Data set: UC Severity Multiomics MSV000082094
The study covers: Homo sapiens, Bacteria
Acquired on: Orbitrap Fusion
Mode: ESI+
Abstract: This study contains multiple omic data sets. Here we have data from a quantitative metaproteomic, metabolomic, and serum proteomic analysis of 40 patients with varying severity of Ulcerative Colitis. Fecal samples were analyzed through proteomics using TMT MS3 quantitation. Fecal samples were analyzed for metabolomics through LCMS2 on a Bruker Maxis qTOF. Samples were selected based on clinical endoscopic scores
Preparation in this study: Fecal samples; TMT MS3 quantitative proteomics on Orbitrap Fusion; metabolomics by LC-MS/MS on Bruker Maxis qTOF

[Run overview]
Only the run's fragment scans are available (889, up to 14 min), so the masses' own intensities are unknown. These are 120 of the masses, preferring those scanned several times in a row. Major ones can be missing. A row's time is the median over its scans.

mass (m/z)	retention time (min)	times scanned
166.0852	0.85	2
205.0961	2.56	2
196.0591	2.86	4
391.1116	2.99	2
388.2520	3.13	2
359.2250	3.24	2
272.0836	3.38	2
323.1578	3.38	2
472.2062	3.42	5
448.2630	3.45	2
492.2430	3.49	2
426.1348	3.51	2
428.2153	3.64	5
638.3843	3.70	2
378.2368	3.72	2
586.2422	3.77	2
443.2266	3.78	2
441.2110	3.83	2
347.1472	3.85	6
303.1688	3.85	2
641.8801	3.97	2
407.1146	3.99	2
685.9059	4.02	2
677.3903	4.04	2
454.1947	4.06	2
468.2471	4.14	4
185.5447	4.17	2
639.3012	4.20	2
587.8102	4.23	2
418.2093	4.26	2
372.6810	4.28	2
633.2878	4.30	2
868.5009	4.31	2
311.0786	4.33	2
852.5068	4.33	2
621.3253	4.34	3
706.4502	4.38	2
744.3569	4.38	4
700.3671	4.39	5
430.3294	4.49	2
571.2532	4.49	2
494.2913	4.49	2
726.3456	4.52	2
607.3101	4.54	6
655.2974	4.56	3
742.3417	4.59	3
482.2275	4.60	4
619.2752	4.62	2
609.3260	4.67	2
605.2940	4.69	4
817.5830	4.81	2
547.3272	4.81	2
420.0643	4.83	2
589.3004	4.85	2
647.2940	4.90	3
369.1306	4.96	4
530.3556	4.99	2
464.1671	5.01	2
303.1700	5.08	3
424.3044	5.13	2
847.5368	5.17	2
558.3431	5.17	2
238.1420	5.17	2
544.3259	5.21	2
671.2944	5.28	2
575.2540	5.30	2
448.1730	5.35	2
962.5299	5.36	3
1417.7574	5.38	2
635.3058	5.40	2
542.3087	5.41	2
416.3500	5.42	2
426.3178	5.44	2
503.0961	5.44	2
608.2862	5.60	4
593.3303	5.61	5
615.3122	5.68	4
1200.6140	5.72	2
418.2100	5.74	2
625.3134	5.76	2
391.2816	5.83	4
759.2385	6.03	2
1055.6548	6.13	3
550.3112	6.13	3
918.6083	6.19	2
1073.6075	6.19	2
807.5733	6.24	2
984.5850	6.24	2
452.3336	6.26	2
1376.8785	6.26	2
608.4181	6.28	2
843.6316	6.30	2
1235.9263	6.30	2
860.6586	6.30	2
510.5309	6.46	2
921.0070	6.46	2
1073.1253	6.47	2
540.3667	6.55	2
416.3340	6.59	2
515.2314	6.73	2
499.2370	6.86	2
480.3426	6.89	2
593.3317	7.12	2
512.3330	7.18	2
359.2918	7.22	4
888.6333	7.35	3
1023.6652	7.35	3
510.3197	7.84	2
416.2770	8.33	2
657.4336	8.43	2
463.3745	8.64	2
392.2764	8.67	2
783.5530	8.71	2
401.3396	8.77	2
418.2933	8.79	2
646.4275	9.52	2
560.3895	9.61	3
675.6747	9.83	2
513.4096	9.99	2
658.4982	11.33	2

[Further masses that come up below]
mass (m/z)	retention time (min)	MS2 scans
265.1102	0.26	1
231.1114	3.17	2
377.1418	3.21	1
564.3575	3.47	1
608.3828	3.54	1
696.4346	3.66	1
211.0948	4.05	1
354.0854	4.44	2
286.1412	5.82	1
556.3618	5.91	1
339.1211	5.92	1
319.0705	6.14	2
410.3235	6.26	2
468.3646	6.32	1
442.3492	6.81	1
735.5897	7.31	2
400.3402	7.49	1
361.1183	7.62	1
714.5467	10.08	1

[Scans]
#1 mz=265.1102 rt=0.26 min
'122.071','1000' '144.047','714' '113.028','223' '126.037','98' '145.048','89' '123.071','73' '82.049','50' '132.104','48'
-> C12H17N4OS, [M]+: Thiamine or an isomer (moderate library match). Cc1ncc(C[n+]2csc(CCO)c2C)c(=N)[nH]1.
Assigned peaks: 122.071 C6H8N3+; 126.037 C6H8NS+; 144.047 C6H10NOS+

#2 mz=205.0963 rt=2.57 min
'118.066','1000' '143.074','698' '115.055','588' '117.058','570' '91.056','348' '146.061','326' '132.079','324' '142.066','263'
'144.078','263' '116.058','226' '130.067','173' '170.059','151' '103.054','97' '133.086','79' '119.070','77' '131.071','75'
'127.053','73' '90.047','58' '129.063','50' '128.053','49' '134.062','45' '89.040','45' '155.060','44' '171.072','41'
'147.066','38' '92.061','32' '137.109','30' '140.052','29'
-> [M+H]+, C11H12N2O2, c12ccccc1c(CC(N)C(=O)O)c[nH]2, Tryptophan [level 2].
Assigned peaks: 103.054 C8H7+; 115.055 C9H7+; 118.066 C8H8N+; 127.053 C10H7+; 132.079 C9H10N+; 142.066 C10H8N+; 155.060 C10H7N2+; 170.059 C11H8NO+

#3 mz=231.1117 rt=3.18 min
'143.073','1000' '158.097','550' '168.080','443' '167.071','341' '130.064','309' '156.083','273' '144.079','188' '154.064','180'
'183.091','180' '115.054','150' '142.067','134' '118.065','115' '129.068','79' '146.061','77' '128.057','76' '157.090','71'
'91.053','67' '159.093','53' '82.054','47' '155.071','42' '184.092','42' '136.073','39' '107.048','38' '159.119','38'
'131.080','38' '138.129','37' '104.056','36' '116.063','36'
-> Level 2: Tetrahydroharman-3-carboxylic acid | C13H14N2O2 | [M+H]+ | CC1NC(C(=O)O)Cc2c1[nH]c1ccccc21 Isomers are not excluded.
Assigned peaks: 91.053 C7H7+; 115.054 C9H7+; 118.065 C8H8N+; 130.064 C9H8N+ indolylmethyl (quinolinium); 131.080 C5H11N2O2+; 144.079 C10H10N+; 146.061 C9H8NO+; 154.064 C11H8N+; 158.097 C11H12N+; 168.080 C12H10N+

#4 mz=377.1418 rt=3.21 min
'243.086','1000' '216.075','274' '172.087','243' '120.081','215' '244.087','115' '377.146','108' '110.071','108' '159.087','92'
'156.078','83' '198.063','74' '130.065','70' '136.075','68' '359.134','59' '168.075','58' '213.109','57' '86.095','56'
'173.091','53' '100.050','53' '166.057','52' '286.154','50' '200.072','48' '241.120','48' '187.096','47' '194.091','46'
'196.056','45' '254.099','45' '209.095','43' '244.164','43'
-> [M+H]+ of C17H20N4O6; best candidate, uncertain: Riboflavin, Cc1cc2nc3c(=O)[nH]c(=O)nc-3n(CC(O)C(O)C(O)CO)c2cc1C. Confidence 0.66.
Assigned peaks: 86.095 C5H12N+; 100.050 C3H6N3O+; 110.071 C5H8N3+; 120.081 C8H10N+; 130.065 C9H8N+; 136.075 C8H10NO+; 159.087 C5H11N4O2+; 168.075 C7H10N3O2+; 172.087 C10H10N3+; 194.091 C9H12N3O2+; 196.056 C4H10N3O6+; 209.095 C15H13O+; 216.075 C11H10N3O2+; 286.154 C16H20N3O2+; 359.134 C17H19N4O5+; 377.146 C17H21N4O6+ (precursor)
Structure candidates for C17H20N4O6 [M+H]+, most likely first: Riboflavin, Cc1cc2nc3c(=O)[nH]c(=O)nc-3n(CC(O)C(O)C(O)CO)c2cc1C (0.66); Cc1cc2nc(-c3nnco3)c(=O)n(CC(O)C(O)C(O)CO)c2cc1C (0.08); Cc1cc2nc3[nH]c(=O)n(CC(O)C(O)C(O)CO)c(=O)c3nc2cc1C (0.06); Cc1cccc2c1nc1c(=O)n(C)c(=O)nc-1n2CC(O)C(O)C(O)CO (0.04); none of these (0.16)

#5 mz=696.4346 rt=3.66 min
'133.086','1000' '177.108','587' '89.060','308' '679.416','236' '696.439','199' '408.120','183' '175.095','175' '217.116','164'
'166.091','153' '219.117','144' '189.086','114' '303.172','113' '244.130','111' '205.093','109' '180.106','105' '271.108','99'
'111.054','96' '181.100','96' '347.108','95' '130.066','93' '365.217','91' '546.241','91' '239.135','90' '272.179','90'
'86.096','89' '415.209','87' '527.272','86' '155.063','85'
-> [M+NH4]+ of C30H62O16; best candidate, uncertain: HO-PEG15-OH, OCCOCCOCCOCCOCCOCCOCCOCCOCCOCCOCCOCCOCCOCCOCCO. Confidence 0.67.
Assigned peaks: 89.060 C4H9O2+; 133.086 C6H13O3+; 175.095 C8H15O4+; 181.100 C14H13+; 219.117 C17H15+; 303.172 C22H23O+; 365.217 C17H33O8+; 679.416 C30H63O16+; 696.439 C30H66NO16+ (precursor)
Structure candidates for C30H62O16 [M+NH4]+, most likely first: HO-PEG15-OH, OCCOCCOCCOCCOCCOCCOCCOCCOCCOCCOCCOCCOCCOCCOCCO (0.67); none of these (0.33)

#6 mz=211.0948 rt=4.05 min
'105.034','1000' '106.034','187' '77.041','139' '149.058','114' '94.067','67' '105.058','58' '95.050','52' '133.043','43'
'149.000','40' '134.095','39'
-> [M+H]+ of C11H14O4; best candidate, uncertain: 2-(2-Hydroxyethoxy)ethyl benzoate, O=C(OCCOCCO)c1ccccc1. This scan alone may not settle the call. Confidence 0.67.
Assigned peaks: 95.050 C6H7O+; 105.034 C7H5O+
Structure candidates for C11H14O4 [M+H]+, most likely first: 2-(2-Hydroxyethoxy)ethyl benzoate, O=C(OCCOCCO)c1ccccc1 (0.67); none of these (0.33)

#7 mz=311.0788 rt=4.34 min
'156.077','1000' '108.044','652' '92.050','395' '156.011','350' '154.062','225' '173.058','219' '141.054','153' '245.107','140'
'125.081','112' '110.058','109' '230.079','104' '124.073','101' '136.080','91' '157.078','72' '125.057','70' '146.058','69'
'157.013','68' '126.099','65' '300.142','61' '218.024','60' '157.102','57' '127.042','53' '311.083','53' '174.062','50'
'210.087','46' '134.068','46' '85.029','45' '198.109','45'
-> Formula C12H14N4O4S, ion [M+H]+. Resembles Sulfadimethoxine (N(c1cc(OC)nc(OC)n1)S(=O)(=O)c1ccc(N)cc1) but not peak for peak; possibly an isomer. The spectrum does not separate it from Sulfadoxine (COc1ncnc(NS(=O)(=O)c2ccc(N)cc2)c1OC).
Assigned peaks: 92.050 C6H6N+; 108.044 C6H6NO+; 125.057 C2H9N2O4+; 141.054 C7H9O3+; 156.011 C6H6NO2S+; 156.077 C6H10N3O2+; 218.024 C6H8N3O4S+; 311.083 C12H15N4O4S+ (precursor)

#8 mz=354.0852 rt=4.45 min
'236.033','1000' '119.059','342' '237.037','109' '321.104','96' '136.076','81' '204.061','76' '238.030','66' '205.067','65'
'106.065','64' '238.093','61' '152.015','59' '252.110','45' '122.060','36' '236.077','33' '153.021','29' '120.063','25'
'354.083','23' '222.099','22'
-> [M+H]+ of C16H14F3N3OS, probably Cc1c(OCC(F)(F)F)ccnc1CSc1nc2ccccc2[nH]1. Confidence 0.81.
Assigned peaks: 119.059 C7H7N2+; 136.076 C8H10NO+; 152.015 C7H6NOS+; 205.067 C12H13OS+
Structure candidates for C16H14F3N3OS [M+H]+, most likely first: Cc1c(OCC(F)(F)F)ccnc1CSc1nc2ccccc2[nH]1 (0.81); none of these (0.19)

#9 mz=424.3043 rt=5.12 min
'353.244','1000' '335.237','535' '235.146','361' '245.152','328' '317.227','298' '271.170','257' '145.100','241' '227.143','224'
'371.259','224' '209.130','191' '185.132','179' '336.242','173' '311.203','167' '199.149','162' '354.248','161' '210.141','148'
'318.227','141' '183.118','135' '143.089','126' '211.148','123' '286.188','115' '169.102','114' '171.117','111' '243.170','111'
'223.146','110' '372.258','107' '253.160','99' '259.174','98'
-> [M+NH4]+ of C24H38O5; best candidate, uncertain: 7-Ketodeoxycholic acid, CC(CCC(=O)O)C1CCC2C3C(=O)CC4CC(O)CCC4(C)C3CC(O)C12C. Confidence 0.63. Likely class: Steroids and steroid derivatives.
Assigned peaks: 145.100 C11H13+; 169.102 C13H13+; 171.117 C13H15+; 185.132 C14H17+; 199.149 C15H19+; 211.148 C16H19+; 223.146 C17H19+; 227.143 C16H19O+; 318.227 C16H32NO5+; 335.237 C24H31O+; 353.244 C24H33O2+; 371.259 C24H35O3+
Structure candidates for C24H38O5 [M+NH4]+, most likely first: 7-Ketodeoxycholic acid, CC(CCC(=O)O)C1CCC2C3C(=O)CC4CC(O)CCC4(C)C3CC(O)C12C (0.63); none of these (0.37)

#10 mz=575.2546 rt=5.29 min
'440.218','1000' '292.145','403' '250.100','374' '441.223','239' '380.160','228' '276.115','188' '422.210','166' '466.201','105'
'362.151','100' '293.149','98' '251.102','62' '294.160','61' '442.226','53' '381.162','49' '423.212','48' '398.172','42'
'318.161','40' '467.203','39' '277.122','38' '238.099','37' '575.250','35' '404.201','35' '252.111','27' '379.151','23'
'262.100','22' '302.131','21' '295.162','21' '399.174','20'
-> [M+H]+ of C33H35FN2O6. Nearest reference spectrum para-Hydroxyatorvastatin, CC(C)c1c(C(=O)Nc2ccc(O)cc2)c(-c2ccccc2)c(-c2ccc(F)cc2)n1CCC(O)CC(O)CC(=O)O; the fit is partial, so an isomer is as likely. Ambiguous: ortho-Hydroxyatorvastatin (CC(C)c1c(C(=O)Nc2ccccc2O)c(-c2ccccc2)c(-c2ccc(F)cc2)n1CCC(O)CC(O)CC(=O)O) fits too.
Assigned peaks: 250.100 C17H13FN+; 575.250 C33H36FN2O6+ (precursor)

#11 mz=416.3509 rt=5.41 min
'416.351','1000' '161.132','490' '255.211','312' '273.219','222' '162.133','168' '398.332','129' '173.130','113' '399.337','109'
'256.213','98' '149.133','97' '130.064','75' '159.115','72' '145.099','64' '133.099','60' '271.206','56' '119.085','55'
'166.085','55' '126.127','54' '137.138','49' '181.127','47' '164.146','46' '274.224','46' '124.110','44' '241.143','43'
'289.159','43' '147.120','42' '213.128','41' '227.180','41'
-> [M+H]+ of C27H45NO2; best candidate, uncertain: Tomatidine, CC1CCC2(NC1)OC1CC3C4CCC5CC(O)CCC5(C)C4CCC3(C)C1C2C. Confidence 0.58.
Assigned peaks: 119.085 C9H11+; 126.127 C8H16N+; 130.064 C9H8N+; 133.099 C10H13+; 149.133 C11H17+; 159.115 C12H15+; 161.132 C12H17+; 166.085 C9H12NO2+; 213.128 C15H17O+; 227.180 C17H23+; 255.211 C19H27+; 271.206 C19H27O+; 273.219 C19H29O+; 416.351 C27H46NO2+ (precursor)
Structure candidates for C27H45NO2 [M+H]+, most likely first: Tomatidine, CC1CCC2(NC1)OC1CC3C4CCC5CC(O)CCC5(C)C4CCC3(C)C1C2C (0.58); CC1C2C(CC3C4CCC5CC(O)CCC5(C)C4CCC32C)OC12CCCCN2C (0.03); none of these (0.39)

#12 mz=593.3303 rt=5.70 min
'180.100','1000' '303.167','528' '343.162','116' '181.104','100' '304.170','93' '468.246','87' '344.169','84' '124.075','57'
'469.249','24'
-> [M+H]+ of C33H44N4O6; best candidate, uncertain: Urobilinogen, CCC1=C(C)C(Cc2[nH]c(Cc3[nH]c(CC4NC(=O)C(C)=C4CC)c(C)c3CCC(=O)O)c(CCC(=O)O)c2C)NC1=O. Confidence 0.69.
Assigned peaks: 124.075 C7H10NO+; 468.246 C26H34N3O5+
Structure candidates for C33H44N4O6 [M+H]+, most likely first: Urobilinogen, CCC1=C(C)C(Cc2[nH]c(Cc3[nH]c(CC4NC(=O)C(C)=C4CC)c(C)c3CCC(=O)O)c(CCC(=O)O)c2C)NC1=O (0.69); CCC1=C(C)C(Cc2[nH]c(Cc3[nH]c(CC4NC(=O)C(CC)=C4C)c(C)c3CCC(=O)O)c(CCC(=O)O)c2C)NC1=O (0.06); none of these (0.25)

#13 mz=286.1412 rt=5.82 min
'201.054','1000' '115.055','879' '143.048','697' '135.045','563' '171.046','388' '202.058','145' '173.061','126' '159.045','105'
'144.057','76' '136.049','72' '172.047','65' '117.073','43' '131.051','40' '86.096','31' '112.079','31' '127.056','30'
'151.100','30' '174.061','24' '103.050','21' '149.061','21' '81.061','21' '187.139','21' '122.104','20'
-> [M+H]+ of Piperine (C17H19NO3); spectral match. c1c(C=CC=CC(=O)N2CCCCC2)ccc2c1OCO2.
Assigned peaks: 86.096 C5H12N+; 115.055 C9H7+; 135.045 C8H7O2+; 143.048 C10H7O+; 201.054 C12H9O3+

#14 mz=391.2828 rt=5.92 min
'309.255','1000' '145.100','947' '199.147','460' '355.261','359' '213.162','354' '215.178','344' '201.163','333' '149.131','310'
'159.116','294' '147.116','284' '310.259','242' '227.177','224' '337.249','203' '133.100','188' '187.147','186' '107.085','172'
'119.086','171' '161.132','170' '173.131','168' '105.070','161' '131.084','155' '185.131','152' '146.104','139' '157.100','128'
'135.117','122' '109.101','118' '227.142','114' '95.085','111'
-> Putatively 12-Ketolithocholic acid (C24H38O4, [M+H]+): CC(CCC(=O)O)C1CCC2C3CCC4CC(O)CCC4(C)C3CC(=O)C12C.
Assigned peaks: 95.085 C7H11+; 105.070 C8H9+; 107.085 C8H11+; 109.101 C8H13+; 119.086 C9H11+; 131.084 C10H11+; 133.100 C10H13+; 135.117 C10H15+; 145.100 C11H13+; 147.116 C11H15+; 149.131 C11H17+; 157.100 C12H13+; 159.116 C12H15+; 161.132 C12H17+; 173.131 C13H17+; 185.131 C14H17+; 187.147 C14H19+; 199.147 C15H19+; 201.163 C15H21+; 213.162 C16H21+; 215.178 C16H23+; 227.177 C17H23+; 309.255 C23H33+; 337.249 C24H33O+; 355.261 C24H35O2+

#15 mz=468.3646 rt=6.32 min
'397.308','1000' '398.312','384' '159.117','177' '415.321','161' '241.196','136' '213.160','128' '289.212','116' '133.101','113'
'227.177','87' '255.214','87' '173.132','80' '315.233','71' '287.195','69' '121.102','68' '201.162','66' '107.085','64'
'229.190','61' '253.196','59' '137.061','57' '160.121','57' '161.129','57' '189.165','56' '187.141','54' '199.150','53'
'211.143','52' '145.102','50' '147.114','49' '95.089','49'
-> [M+NH4]+ of C27H46O5, probably trihydroxycholestanoic acid, CC(CCCC(C)C1CCC2C3C(O)CC4CC(O)CCC4(C)C3CC(O)C12C)C(=O)O. Confidence 0.74.
Assigned peaks: 107.085 C8H11+; 121.102 C9H13+; 133.101 C10H13+; 137.061 C8H9O2+; 145.102 C11H13+; 159.117 C12H15+; 173.132 C13H17+; 189.165 C14H21+; 201.162 C15H21+; 227.177 C17H23+; 241.196 C18H25+; 253.196 C19H25+; 397.308 C27H41O2+; 415.321 C27H43O3+
Structure candidates for C27H46O5 [M+NH4]+, most likely first: trihydroxycholestanoic acid, CC(CCCC(C)C1CCC2C3C(O)CC4CC(O)CCC4(C)C3CC(O)C12C)C(=O)O (0.74); CC(CCCC(C)C1CC(O)C2C3C(O)CC4CC(O)CCC4(C)C3CCC12C)C(=O)O (0.03); none of these (0.23)

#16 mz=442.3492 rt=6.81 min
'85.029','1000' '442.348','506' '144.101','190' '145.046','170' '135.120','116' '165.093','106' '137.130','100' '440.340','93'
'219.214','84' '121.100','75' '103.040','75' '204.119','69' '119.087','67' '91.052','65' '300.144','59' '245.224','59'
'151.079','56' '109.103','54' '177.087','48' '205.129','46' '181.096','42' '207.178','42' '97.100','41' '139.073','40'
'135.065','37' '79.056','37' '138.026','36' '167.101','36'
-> Level 3: CAR 18:1;O | C25H47NO5 | [M+H]+. Only the carbons, unsaturation and extra oxygens of the chain are known.
Assigned peaks: 85.029 C4H5O2+; 97.100 C7H13+; 103.040 C4H7O3+; 121.100 C9H13+; 144.101 C7H14NO2+; 442.348 C25H48NO5+ (precursor)

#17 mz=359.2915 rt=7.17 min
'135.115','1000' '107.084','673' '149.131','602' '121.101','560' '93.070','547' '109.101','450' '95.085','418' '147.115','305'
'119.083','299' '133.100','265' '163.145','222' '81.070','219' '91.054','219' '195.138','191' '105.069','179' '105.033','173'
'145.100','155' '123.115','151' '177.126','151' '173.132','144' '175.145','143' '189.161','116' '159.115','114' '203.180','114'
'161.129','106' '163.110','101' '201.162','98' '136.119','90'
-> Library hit: Lithocholic acid; C24H40O3; [M+H-H2O]+; CC(CCC(=O)O)C1CCC2C3CCC4CC(O)CCC4(C)C3CCC12C.
Assigned peaks: 81.070 C6H9+; 93.070 C7H9+; 95.085 C7H11+; 105.069 C8H9+; 107.084 C8H11+; 109.101 C8H13+; 121.101 C9H13+; 133.100 C10H13+; 135.115 C10H15+; 145.100 C11H13+; 147.115 C11H15+; 149.131 C11H17+; 159.115 C12H15+; 163.110 C11H15O+; 173.132 C13H17+; 177.126 C12H17O+; 195.138 C12H19O2+; 201.162 C15H21+; 203.180 C15H23+

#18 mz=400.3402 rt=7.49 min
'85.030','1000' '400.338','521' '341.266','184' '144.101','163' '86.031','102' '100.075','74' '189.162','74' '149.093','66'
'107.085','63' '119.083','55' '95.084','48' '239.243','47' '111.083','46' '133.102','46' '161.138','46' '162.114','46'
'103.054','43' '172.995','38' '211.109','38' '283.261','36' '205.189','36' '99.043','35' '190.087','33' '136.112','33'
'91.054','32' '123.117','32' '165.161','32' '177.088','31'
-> acylcarnitine; CAR 16:0; C23H45NO4; [M+H]+.
Assigned peaks: 85.030 C4H5O2+; 95.084 C7H11+; 100.075 C5H10NO+; 103.054 C8H7+; 107.085 C8H11+; 133.102 C10H13+; 144.101 C7H14NO2+; 189.162 C14H21+; 341.266 C20H37O4+; 400.338 C23H46NO4+ (precursor)

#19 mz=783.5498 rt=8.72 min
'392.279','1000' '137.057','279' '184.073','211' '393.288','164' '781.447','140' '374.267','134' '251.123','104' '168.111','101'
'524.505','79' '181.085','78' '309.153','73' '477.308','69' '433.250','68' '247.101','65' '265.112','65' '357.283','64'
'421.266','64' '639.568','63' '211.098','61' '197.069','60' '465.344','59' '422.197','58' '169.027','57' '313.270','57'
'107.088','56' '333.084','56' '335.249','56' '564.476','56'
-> Tentatively 5-(hexadecanoylamino)-2-hydroxybenzoic acid, CCCCCCCCCCCCCCCC(=O)Nc1ccc(O)c(C(=O)O)c1 or a related isomer (C23H37NO4, [2M+H]+). This ion alone may not settle the call. Confidence 0.51.
Assigned peaks: 181.085 C10H13O3+; 197.069 C12H9N2O+; 251.123 C9H19N2O6+; 309.153 C13H25O8+; 313.270 C19H37O3+; 335.249 C23H31N2+; 374.267 C23H36NO3+; 392.279 C23H38NO4+; 393.288 C26H37N2O+; 422.197 C25H28NO5+; 433.250 C20H37N2O8+; 477.308 C30H41N2O3+; 564.476 C38H62NO2+; 639.568 C43H75O3+

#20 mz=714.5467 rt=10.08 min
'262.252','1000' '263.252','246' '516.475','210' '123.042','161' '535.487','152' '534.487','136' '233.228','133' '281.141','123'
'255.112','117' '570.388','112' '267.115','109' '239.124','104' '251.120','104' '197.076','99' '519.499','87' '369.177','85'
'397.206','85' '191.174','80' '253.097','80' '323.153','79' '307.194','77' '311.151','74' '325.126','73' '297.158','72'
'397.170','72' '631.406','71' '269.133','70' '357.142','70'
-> A weak lead: HexCer 34:2;O3, C40H75NO9, [M+H]+. Confidence 0.61.
Assigned peaks: 233.228 C17H29+; 262.252 C18H32N+; 267.115 C21H15+; 269.133 C21H17+; 325.126 C16H21O7+; 516.475 C34H62NO2+; 534.487 C34H64NO3+; 535.487 C38H63O+

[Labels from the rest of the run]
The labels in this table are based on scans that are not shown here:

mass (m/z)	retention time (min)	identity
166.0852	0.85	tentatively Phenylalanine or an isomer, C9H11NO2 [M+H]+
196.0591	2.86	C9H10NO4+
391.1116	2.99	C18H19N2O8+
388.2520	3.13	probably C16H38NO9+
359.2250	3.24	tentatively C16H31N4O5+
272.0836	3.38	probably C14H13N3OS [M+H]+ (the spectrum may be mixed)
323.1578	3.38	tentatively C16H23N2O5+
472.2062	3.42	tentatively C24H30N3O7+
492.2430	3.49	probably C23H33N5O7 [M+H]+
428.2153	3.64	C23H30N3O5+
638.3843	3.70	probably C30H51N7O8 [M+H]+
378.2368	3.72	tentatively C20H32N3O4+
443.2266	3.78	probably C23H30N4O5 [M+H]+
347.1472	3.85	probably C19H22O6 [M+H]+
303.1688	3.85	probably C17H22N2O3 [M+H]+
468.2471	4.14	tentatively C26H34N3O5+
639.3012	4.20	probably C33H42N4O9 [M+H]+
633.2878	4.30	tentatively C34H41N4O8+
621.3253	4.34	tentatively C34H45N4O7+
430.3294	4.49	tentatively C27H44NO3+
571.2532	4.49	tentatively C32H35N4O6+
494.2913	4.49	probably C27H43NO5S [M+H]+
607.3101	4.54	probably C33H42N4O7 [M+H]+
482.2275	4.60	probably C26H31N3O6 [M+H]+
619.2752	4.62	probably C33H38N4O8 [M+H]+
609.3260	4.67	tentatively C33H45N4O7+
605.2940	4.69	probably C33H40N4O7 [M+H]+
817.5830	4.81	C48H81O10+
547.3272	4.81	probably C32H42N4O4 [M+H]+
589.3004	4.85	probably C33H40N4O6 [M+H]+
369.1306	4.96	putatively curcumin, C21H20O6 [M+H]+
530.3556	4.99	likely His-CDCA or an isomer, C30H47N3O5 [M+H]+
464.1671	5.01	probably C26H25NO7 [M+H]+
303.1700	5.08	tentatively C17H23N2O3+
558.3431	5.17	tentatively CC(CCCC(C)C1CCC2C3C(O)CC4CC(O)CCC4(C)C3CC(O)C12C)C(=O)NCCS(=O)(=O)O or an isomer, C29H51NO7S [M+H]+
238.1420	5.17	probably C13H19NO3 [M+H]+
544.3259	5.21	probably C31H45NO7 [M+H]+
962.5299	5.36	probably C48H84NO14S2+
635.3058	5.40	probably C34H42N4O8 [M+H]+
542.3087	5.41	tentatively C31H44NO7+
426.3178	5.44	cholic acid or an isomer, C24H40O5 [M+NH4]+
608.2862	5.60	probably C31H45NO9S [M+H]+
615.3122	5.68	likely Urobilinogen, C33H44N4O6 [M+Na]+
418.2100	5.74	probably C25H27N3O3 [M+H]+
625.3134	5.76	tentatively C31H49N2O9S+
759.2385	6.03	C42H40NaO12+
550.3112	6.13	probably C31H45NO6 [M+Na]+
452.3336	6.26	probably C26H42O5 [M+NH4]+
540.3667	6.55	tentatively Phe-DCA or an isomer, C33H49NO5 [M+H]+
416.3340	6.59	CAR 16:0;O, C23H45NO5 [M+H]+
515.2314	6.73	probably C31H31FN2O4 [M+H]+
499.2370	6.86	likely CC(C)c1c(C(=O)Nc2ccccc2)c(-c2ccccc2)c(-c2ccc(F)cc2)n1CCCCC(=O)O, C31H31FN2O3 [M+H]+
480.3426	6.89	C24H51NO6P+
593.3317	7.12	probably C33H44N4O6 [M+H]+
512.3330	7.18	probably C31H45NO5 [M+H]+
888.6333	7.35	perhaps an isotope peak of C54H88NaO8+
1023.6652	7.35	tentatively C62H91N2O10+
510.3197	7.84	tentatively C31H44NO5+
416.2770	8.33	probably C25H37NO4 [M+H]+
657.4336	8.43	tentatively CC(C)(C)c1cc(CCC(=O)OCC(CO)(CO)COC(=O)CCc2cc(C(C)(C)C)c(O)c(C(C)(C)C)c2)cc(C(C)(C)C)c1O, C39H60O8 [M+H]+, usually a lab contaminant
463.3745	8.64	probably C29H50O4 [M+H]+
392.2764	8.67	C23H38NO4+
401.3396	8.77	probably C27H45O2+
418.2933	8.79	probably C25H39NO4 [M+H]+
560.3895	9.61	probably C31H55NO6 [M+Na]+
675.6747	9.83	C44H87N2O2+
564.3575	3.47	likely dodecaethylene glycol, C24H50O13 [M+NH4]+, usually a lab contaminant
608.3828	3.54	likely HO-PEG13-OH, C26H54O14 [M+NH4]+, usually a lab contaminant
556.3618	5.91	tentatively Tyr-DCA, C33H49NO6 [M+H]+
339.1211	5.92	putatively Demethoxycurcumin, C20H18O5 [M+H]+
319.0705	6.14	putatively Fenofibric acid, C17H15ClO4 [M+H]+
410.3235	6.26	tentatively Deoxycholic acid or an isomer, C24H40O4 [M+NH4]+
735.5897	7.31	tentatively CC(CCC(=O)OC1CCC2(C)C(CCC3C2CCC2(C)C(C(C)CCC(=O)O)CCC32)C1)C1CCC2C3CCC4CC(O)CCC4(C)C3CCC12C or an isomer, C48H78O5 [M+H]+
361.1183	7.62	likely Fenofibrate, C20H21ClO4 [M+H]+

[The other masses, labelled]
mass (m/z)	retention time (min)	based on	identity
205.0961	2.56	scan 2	putatively Tryptophan, C11H12N2O2 [M+H]+
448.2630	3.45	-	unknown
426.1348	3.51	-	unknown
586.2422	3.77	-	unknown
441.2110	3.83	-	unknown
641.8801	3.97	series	likely an ethoxylated polymer, in a series with steps of C2H4O
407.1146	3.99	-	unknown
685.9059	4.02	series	likely an ethoxylated polymer, in a series with steps of C2H4O
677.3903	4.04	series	likely an ethoxylated polymer, in a series with steps of C2H4O
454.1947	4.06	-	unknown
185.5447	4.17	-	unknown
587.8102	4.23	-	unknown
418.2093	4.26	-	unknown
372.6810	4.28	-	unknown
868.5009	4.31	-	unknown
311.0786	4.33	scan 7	tentatively Sulfadimethoxine or an isomer, C12H14N4O4S [M+H]+, often an added standard
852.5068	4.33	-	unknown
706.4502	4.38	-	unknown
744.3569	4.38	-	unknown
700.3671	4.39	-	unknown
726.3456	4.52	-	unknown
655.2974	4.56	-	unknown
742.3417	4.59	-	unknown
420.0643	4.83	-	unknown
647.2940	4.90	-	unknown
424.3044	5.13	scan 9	tentatively 7-Ketodeoxycholic acid, C24H38O5 [M+NH4]+
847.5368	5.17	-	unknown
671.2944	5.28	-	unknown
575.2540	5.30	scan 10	tentatively para-Hydroxyatorvastatin or an isomer, C33H35FN2O6 [M+H]+
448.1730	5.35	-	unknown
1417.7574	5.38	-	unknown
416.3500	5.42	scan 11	tentatively Tomatidine, C27H45NO2 [M+H]+
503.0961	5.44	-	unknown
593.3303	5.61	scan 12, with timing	probably [M+H]+ of the molecule that gives 615.3122 (likely Urobilinogen)
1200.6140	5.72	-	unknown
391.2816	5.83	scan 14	putatively 12-Ketolithocholic acid, C24H38O4 [M+H]+
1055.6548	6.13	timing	probably [2M+H]+ of the molecule that gives 550.3112 (C31H45NO6)
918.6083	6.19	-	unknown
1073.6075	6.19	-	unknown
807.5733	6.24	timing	probably [2M+Na]+ of the molecule that gives 410.3235 (tentatively Deoxycholic acid or an isomer)
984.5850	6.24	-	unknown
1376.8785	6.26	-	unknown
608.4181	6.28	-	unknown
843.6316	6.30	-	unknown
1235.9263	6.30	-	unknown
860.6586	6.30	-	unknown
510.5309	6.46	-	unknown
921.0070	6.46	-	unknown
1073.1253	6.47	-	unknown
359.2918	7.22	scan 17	putatively Lithocholic acid, C24H40O3 [M+H-H2O]+
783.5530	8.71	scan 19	tentatively 5-(hexadecanoylamino)-2-hydroxybenzoic acid or an isomer, C23H37NO4 [2M+H]+
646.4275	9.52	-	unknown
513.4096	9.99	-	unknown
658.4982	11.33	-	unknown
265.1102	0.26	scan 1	tentatively Thiamine or an isomer, C12H17N4OS [M]+
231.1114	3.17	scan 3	putatively Tetrahydroharman-3-carboxylic acid, C13H14N2O2 [M+H]+
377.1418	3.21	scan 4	tentatively Riboflavin, C17H20N4O6 [M+H]+
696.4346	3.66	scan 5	tentatively HO-PEG15-OH, C30H62O16 [M+NH4]+, usually a lab contaminant
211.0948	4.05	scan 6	tentatively 2-(2-Hydroxyethoxy)ethyl benzoate, C11H14O4 [M+H]+, usually a lab contaminant
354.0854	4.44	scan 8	likely Cc1c(OCC(F)(F)F)ccnc1CSc1nc2ccccc2[nH]1, C16H14F3N3OS [M+H]+
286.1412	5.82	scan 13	putatively Piperine, C17H19NO3 [M+H]+
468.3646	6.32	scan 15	likely trihydroxycholestanoic acid, C27H46O5 [M+NH4]+
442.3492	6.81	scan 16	CAR 18:1;O, C25H47NO5 [M+H]+
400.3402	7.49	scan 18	CAR 16:0, C23H45NO4 [M+H]+
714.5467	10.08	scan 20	tentatively HexCer 34:2;O3, C40H75NO9 [M+H]+

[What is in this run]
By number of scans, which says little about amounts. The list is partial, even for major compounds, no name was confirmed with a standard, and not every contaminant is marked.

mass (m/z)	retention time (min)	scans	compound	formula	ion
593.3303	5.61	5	likely Urobilinogen	C33H44N4O6	probably [M+H]+
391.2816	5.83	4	putatively 12-Ketolithocholic acid	C24H38O4	[M+H]+
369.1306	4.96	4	putatively curcumin	C21H20O6	[M+H]+
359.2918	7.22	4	putatively Lithocholic acid	C24H40O3	[M+H-H2O]+
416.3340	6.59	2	CAR 16:0;O	C23H45NO5	[M+H]+
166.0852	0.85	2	tentatively Phenylalanine or an isomer	C9H11NO2	[M+H]+
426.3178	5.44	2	cholic acid or an isomer	C24H40O5	[M+NH4]+
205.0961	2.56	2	putatively Tryptophan	C11H12N2O2	[M+H]+
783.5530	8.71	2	tentatively 5-(hexadecanoylamino)-2-hydroxybenzoic acid or an isomer	C23H37NO4	[2M+H]+
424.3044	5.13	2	tentatively 7-Ketodeoxycholic acid	C24H38O5	[M+NH4]+
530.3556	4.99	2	likely His-CDCA or an isomer	C30H47N3O5	[M+H]+
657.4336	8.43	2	tentatively CC(C)(C)c1cc(CCC(=O)OCC(CO)(CO)COC(=O)CCc2cc(C(C)(C)C)c(O)c(C(C)(C)C)c2)cc(C(C)(C)C)c1O, usually a lab contaminant	C39H60O8	[M+H]+
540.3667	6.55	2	tentatively Phe-DCA or an isomer	C33H49NO5	[M+H]+
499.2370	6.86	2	likely CC(C)c1c(C(=O)Nc2ccccc2)c(-c2ccccc2)c(-c2ccc(F)cc2)n1CCCCC(=O)O	C31H31FN2O3	[M+H]+
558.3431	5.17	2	tentatively CC(CCCC(C)C1CCC2C3C(O)CC4CC(O)CCC4(C)C3CC(O)C12C)C(=O)NCCS(=O)(=O)O or an isomer	C29H51NO7S	[M+H]+
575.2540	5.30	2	tentatively para-Hydroxyatorvastatin or an isomer	C33H35FN2O6	[M+H]+
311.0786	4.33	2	tentatively Sulfadimethoxine or an isomer, often an added standard	C12H14N4O4S	[M+H]+
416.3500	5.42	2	tentatively Tomatidine	C27H45NO2	[M+H]+
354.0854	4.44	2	likely Cc1c(OCC(F)(F)F)ccnc1CSc1nc2ccccc2[nH]1	C16H14F3N3OS	[M+H]+
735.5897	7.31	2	tentatively CC(CCC(=O)OC1CCC2(C)C(CCC3C2CCC2(C)C(C(C)CCC(=O)O)CCC32)C1)C1CCC2C3CCC4CC(O)CCC4(C)C3CCC12C or an isomer	C48H78O5	[M+H]+
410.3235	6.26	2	tentatively Deoxycholic acid or an isomer	C24H40O4	[M+NH4]+
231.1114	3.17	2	putatively Tetrahydroharman-3-carboxylic acid	C13H14N2O2	[M+H]+
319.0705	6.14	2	putatively Fenofibric acid	C17H15ClO4	[M+H]+
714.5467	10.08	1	tentatively HexCer 34:2;O3	C40H75NO9	[M+H]+
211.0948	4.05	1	tentatively 2-(2-Hydroxyethoxy)ethyl benzoate, usually a lab contaminant	C11H14O4	[M+H]+
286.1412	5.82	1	putatively Piperine	C17H19NO3	[M+H]+
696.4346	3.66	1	tentatively HO-PEG15-OH, usually a lab contaminant	C30H62O16	[M+NH4]+
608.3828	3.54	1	likely HO-PEG13-OH, usually a lab contaminant	C26H54O14	[M+NH4]+
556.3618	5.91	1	tentatively Tyr-DCA	C33H49NO6	[M+H]+
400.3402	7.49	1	CAR 16:0	C23H45NO4	[M+H]+
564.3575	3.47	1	likely dodecaethylene glycol, usually a lab contaminant	C24H50O13	[M+NH4]+
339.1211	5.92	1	putatively Demethoxycurcumin	C20H18O5	[M+H]+
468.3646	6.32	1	likely trihydroxycholestanoic acid	C27H46O5	[M+NH4]+
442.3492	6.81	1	CAR 18:1;O	C25H47NO5	[M+H]+
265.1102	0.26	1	tentatively Thiamine or an isomer	C12H17N4OS	[M]+
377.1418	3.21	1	tentatively Riboflavin	C17H20N4O6	[M+H]+
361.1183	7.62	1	likely Fenofibrate	C20H21ClO4	[M+H]+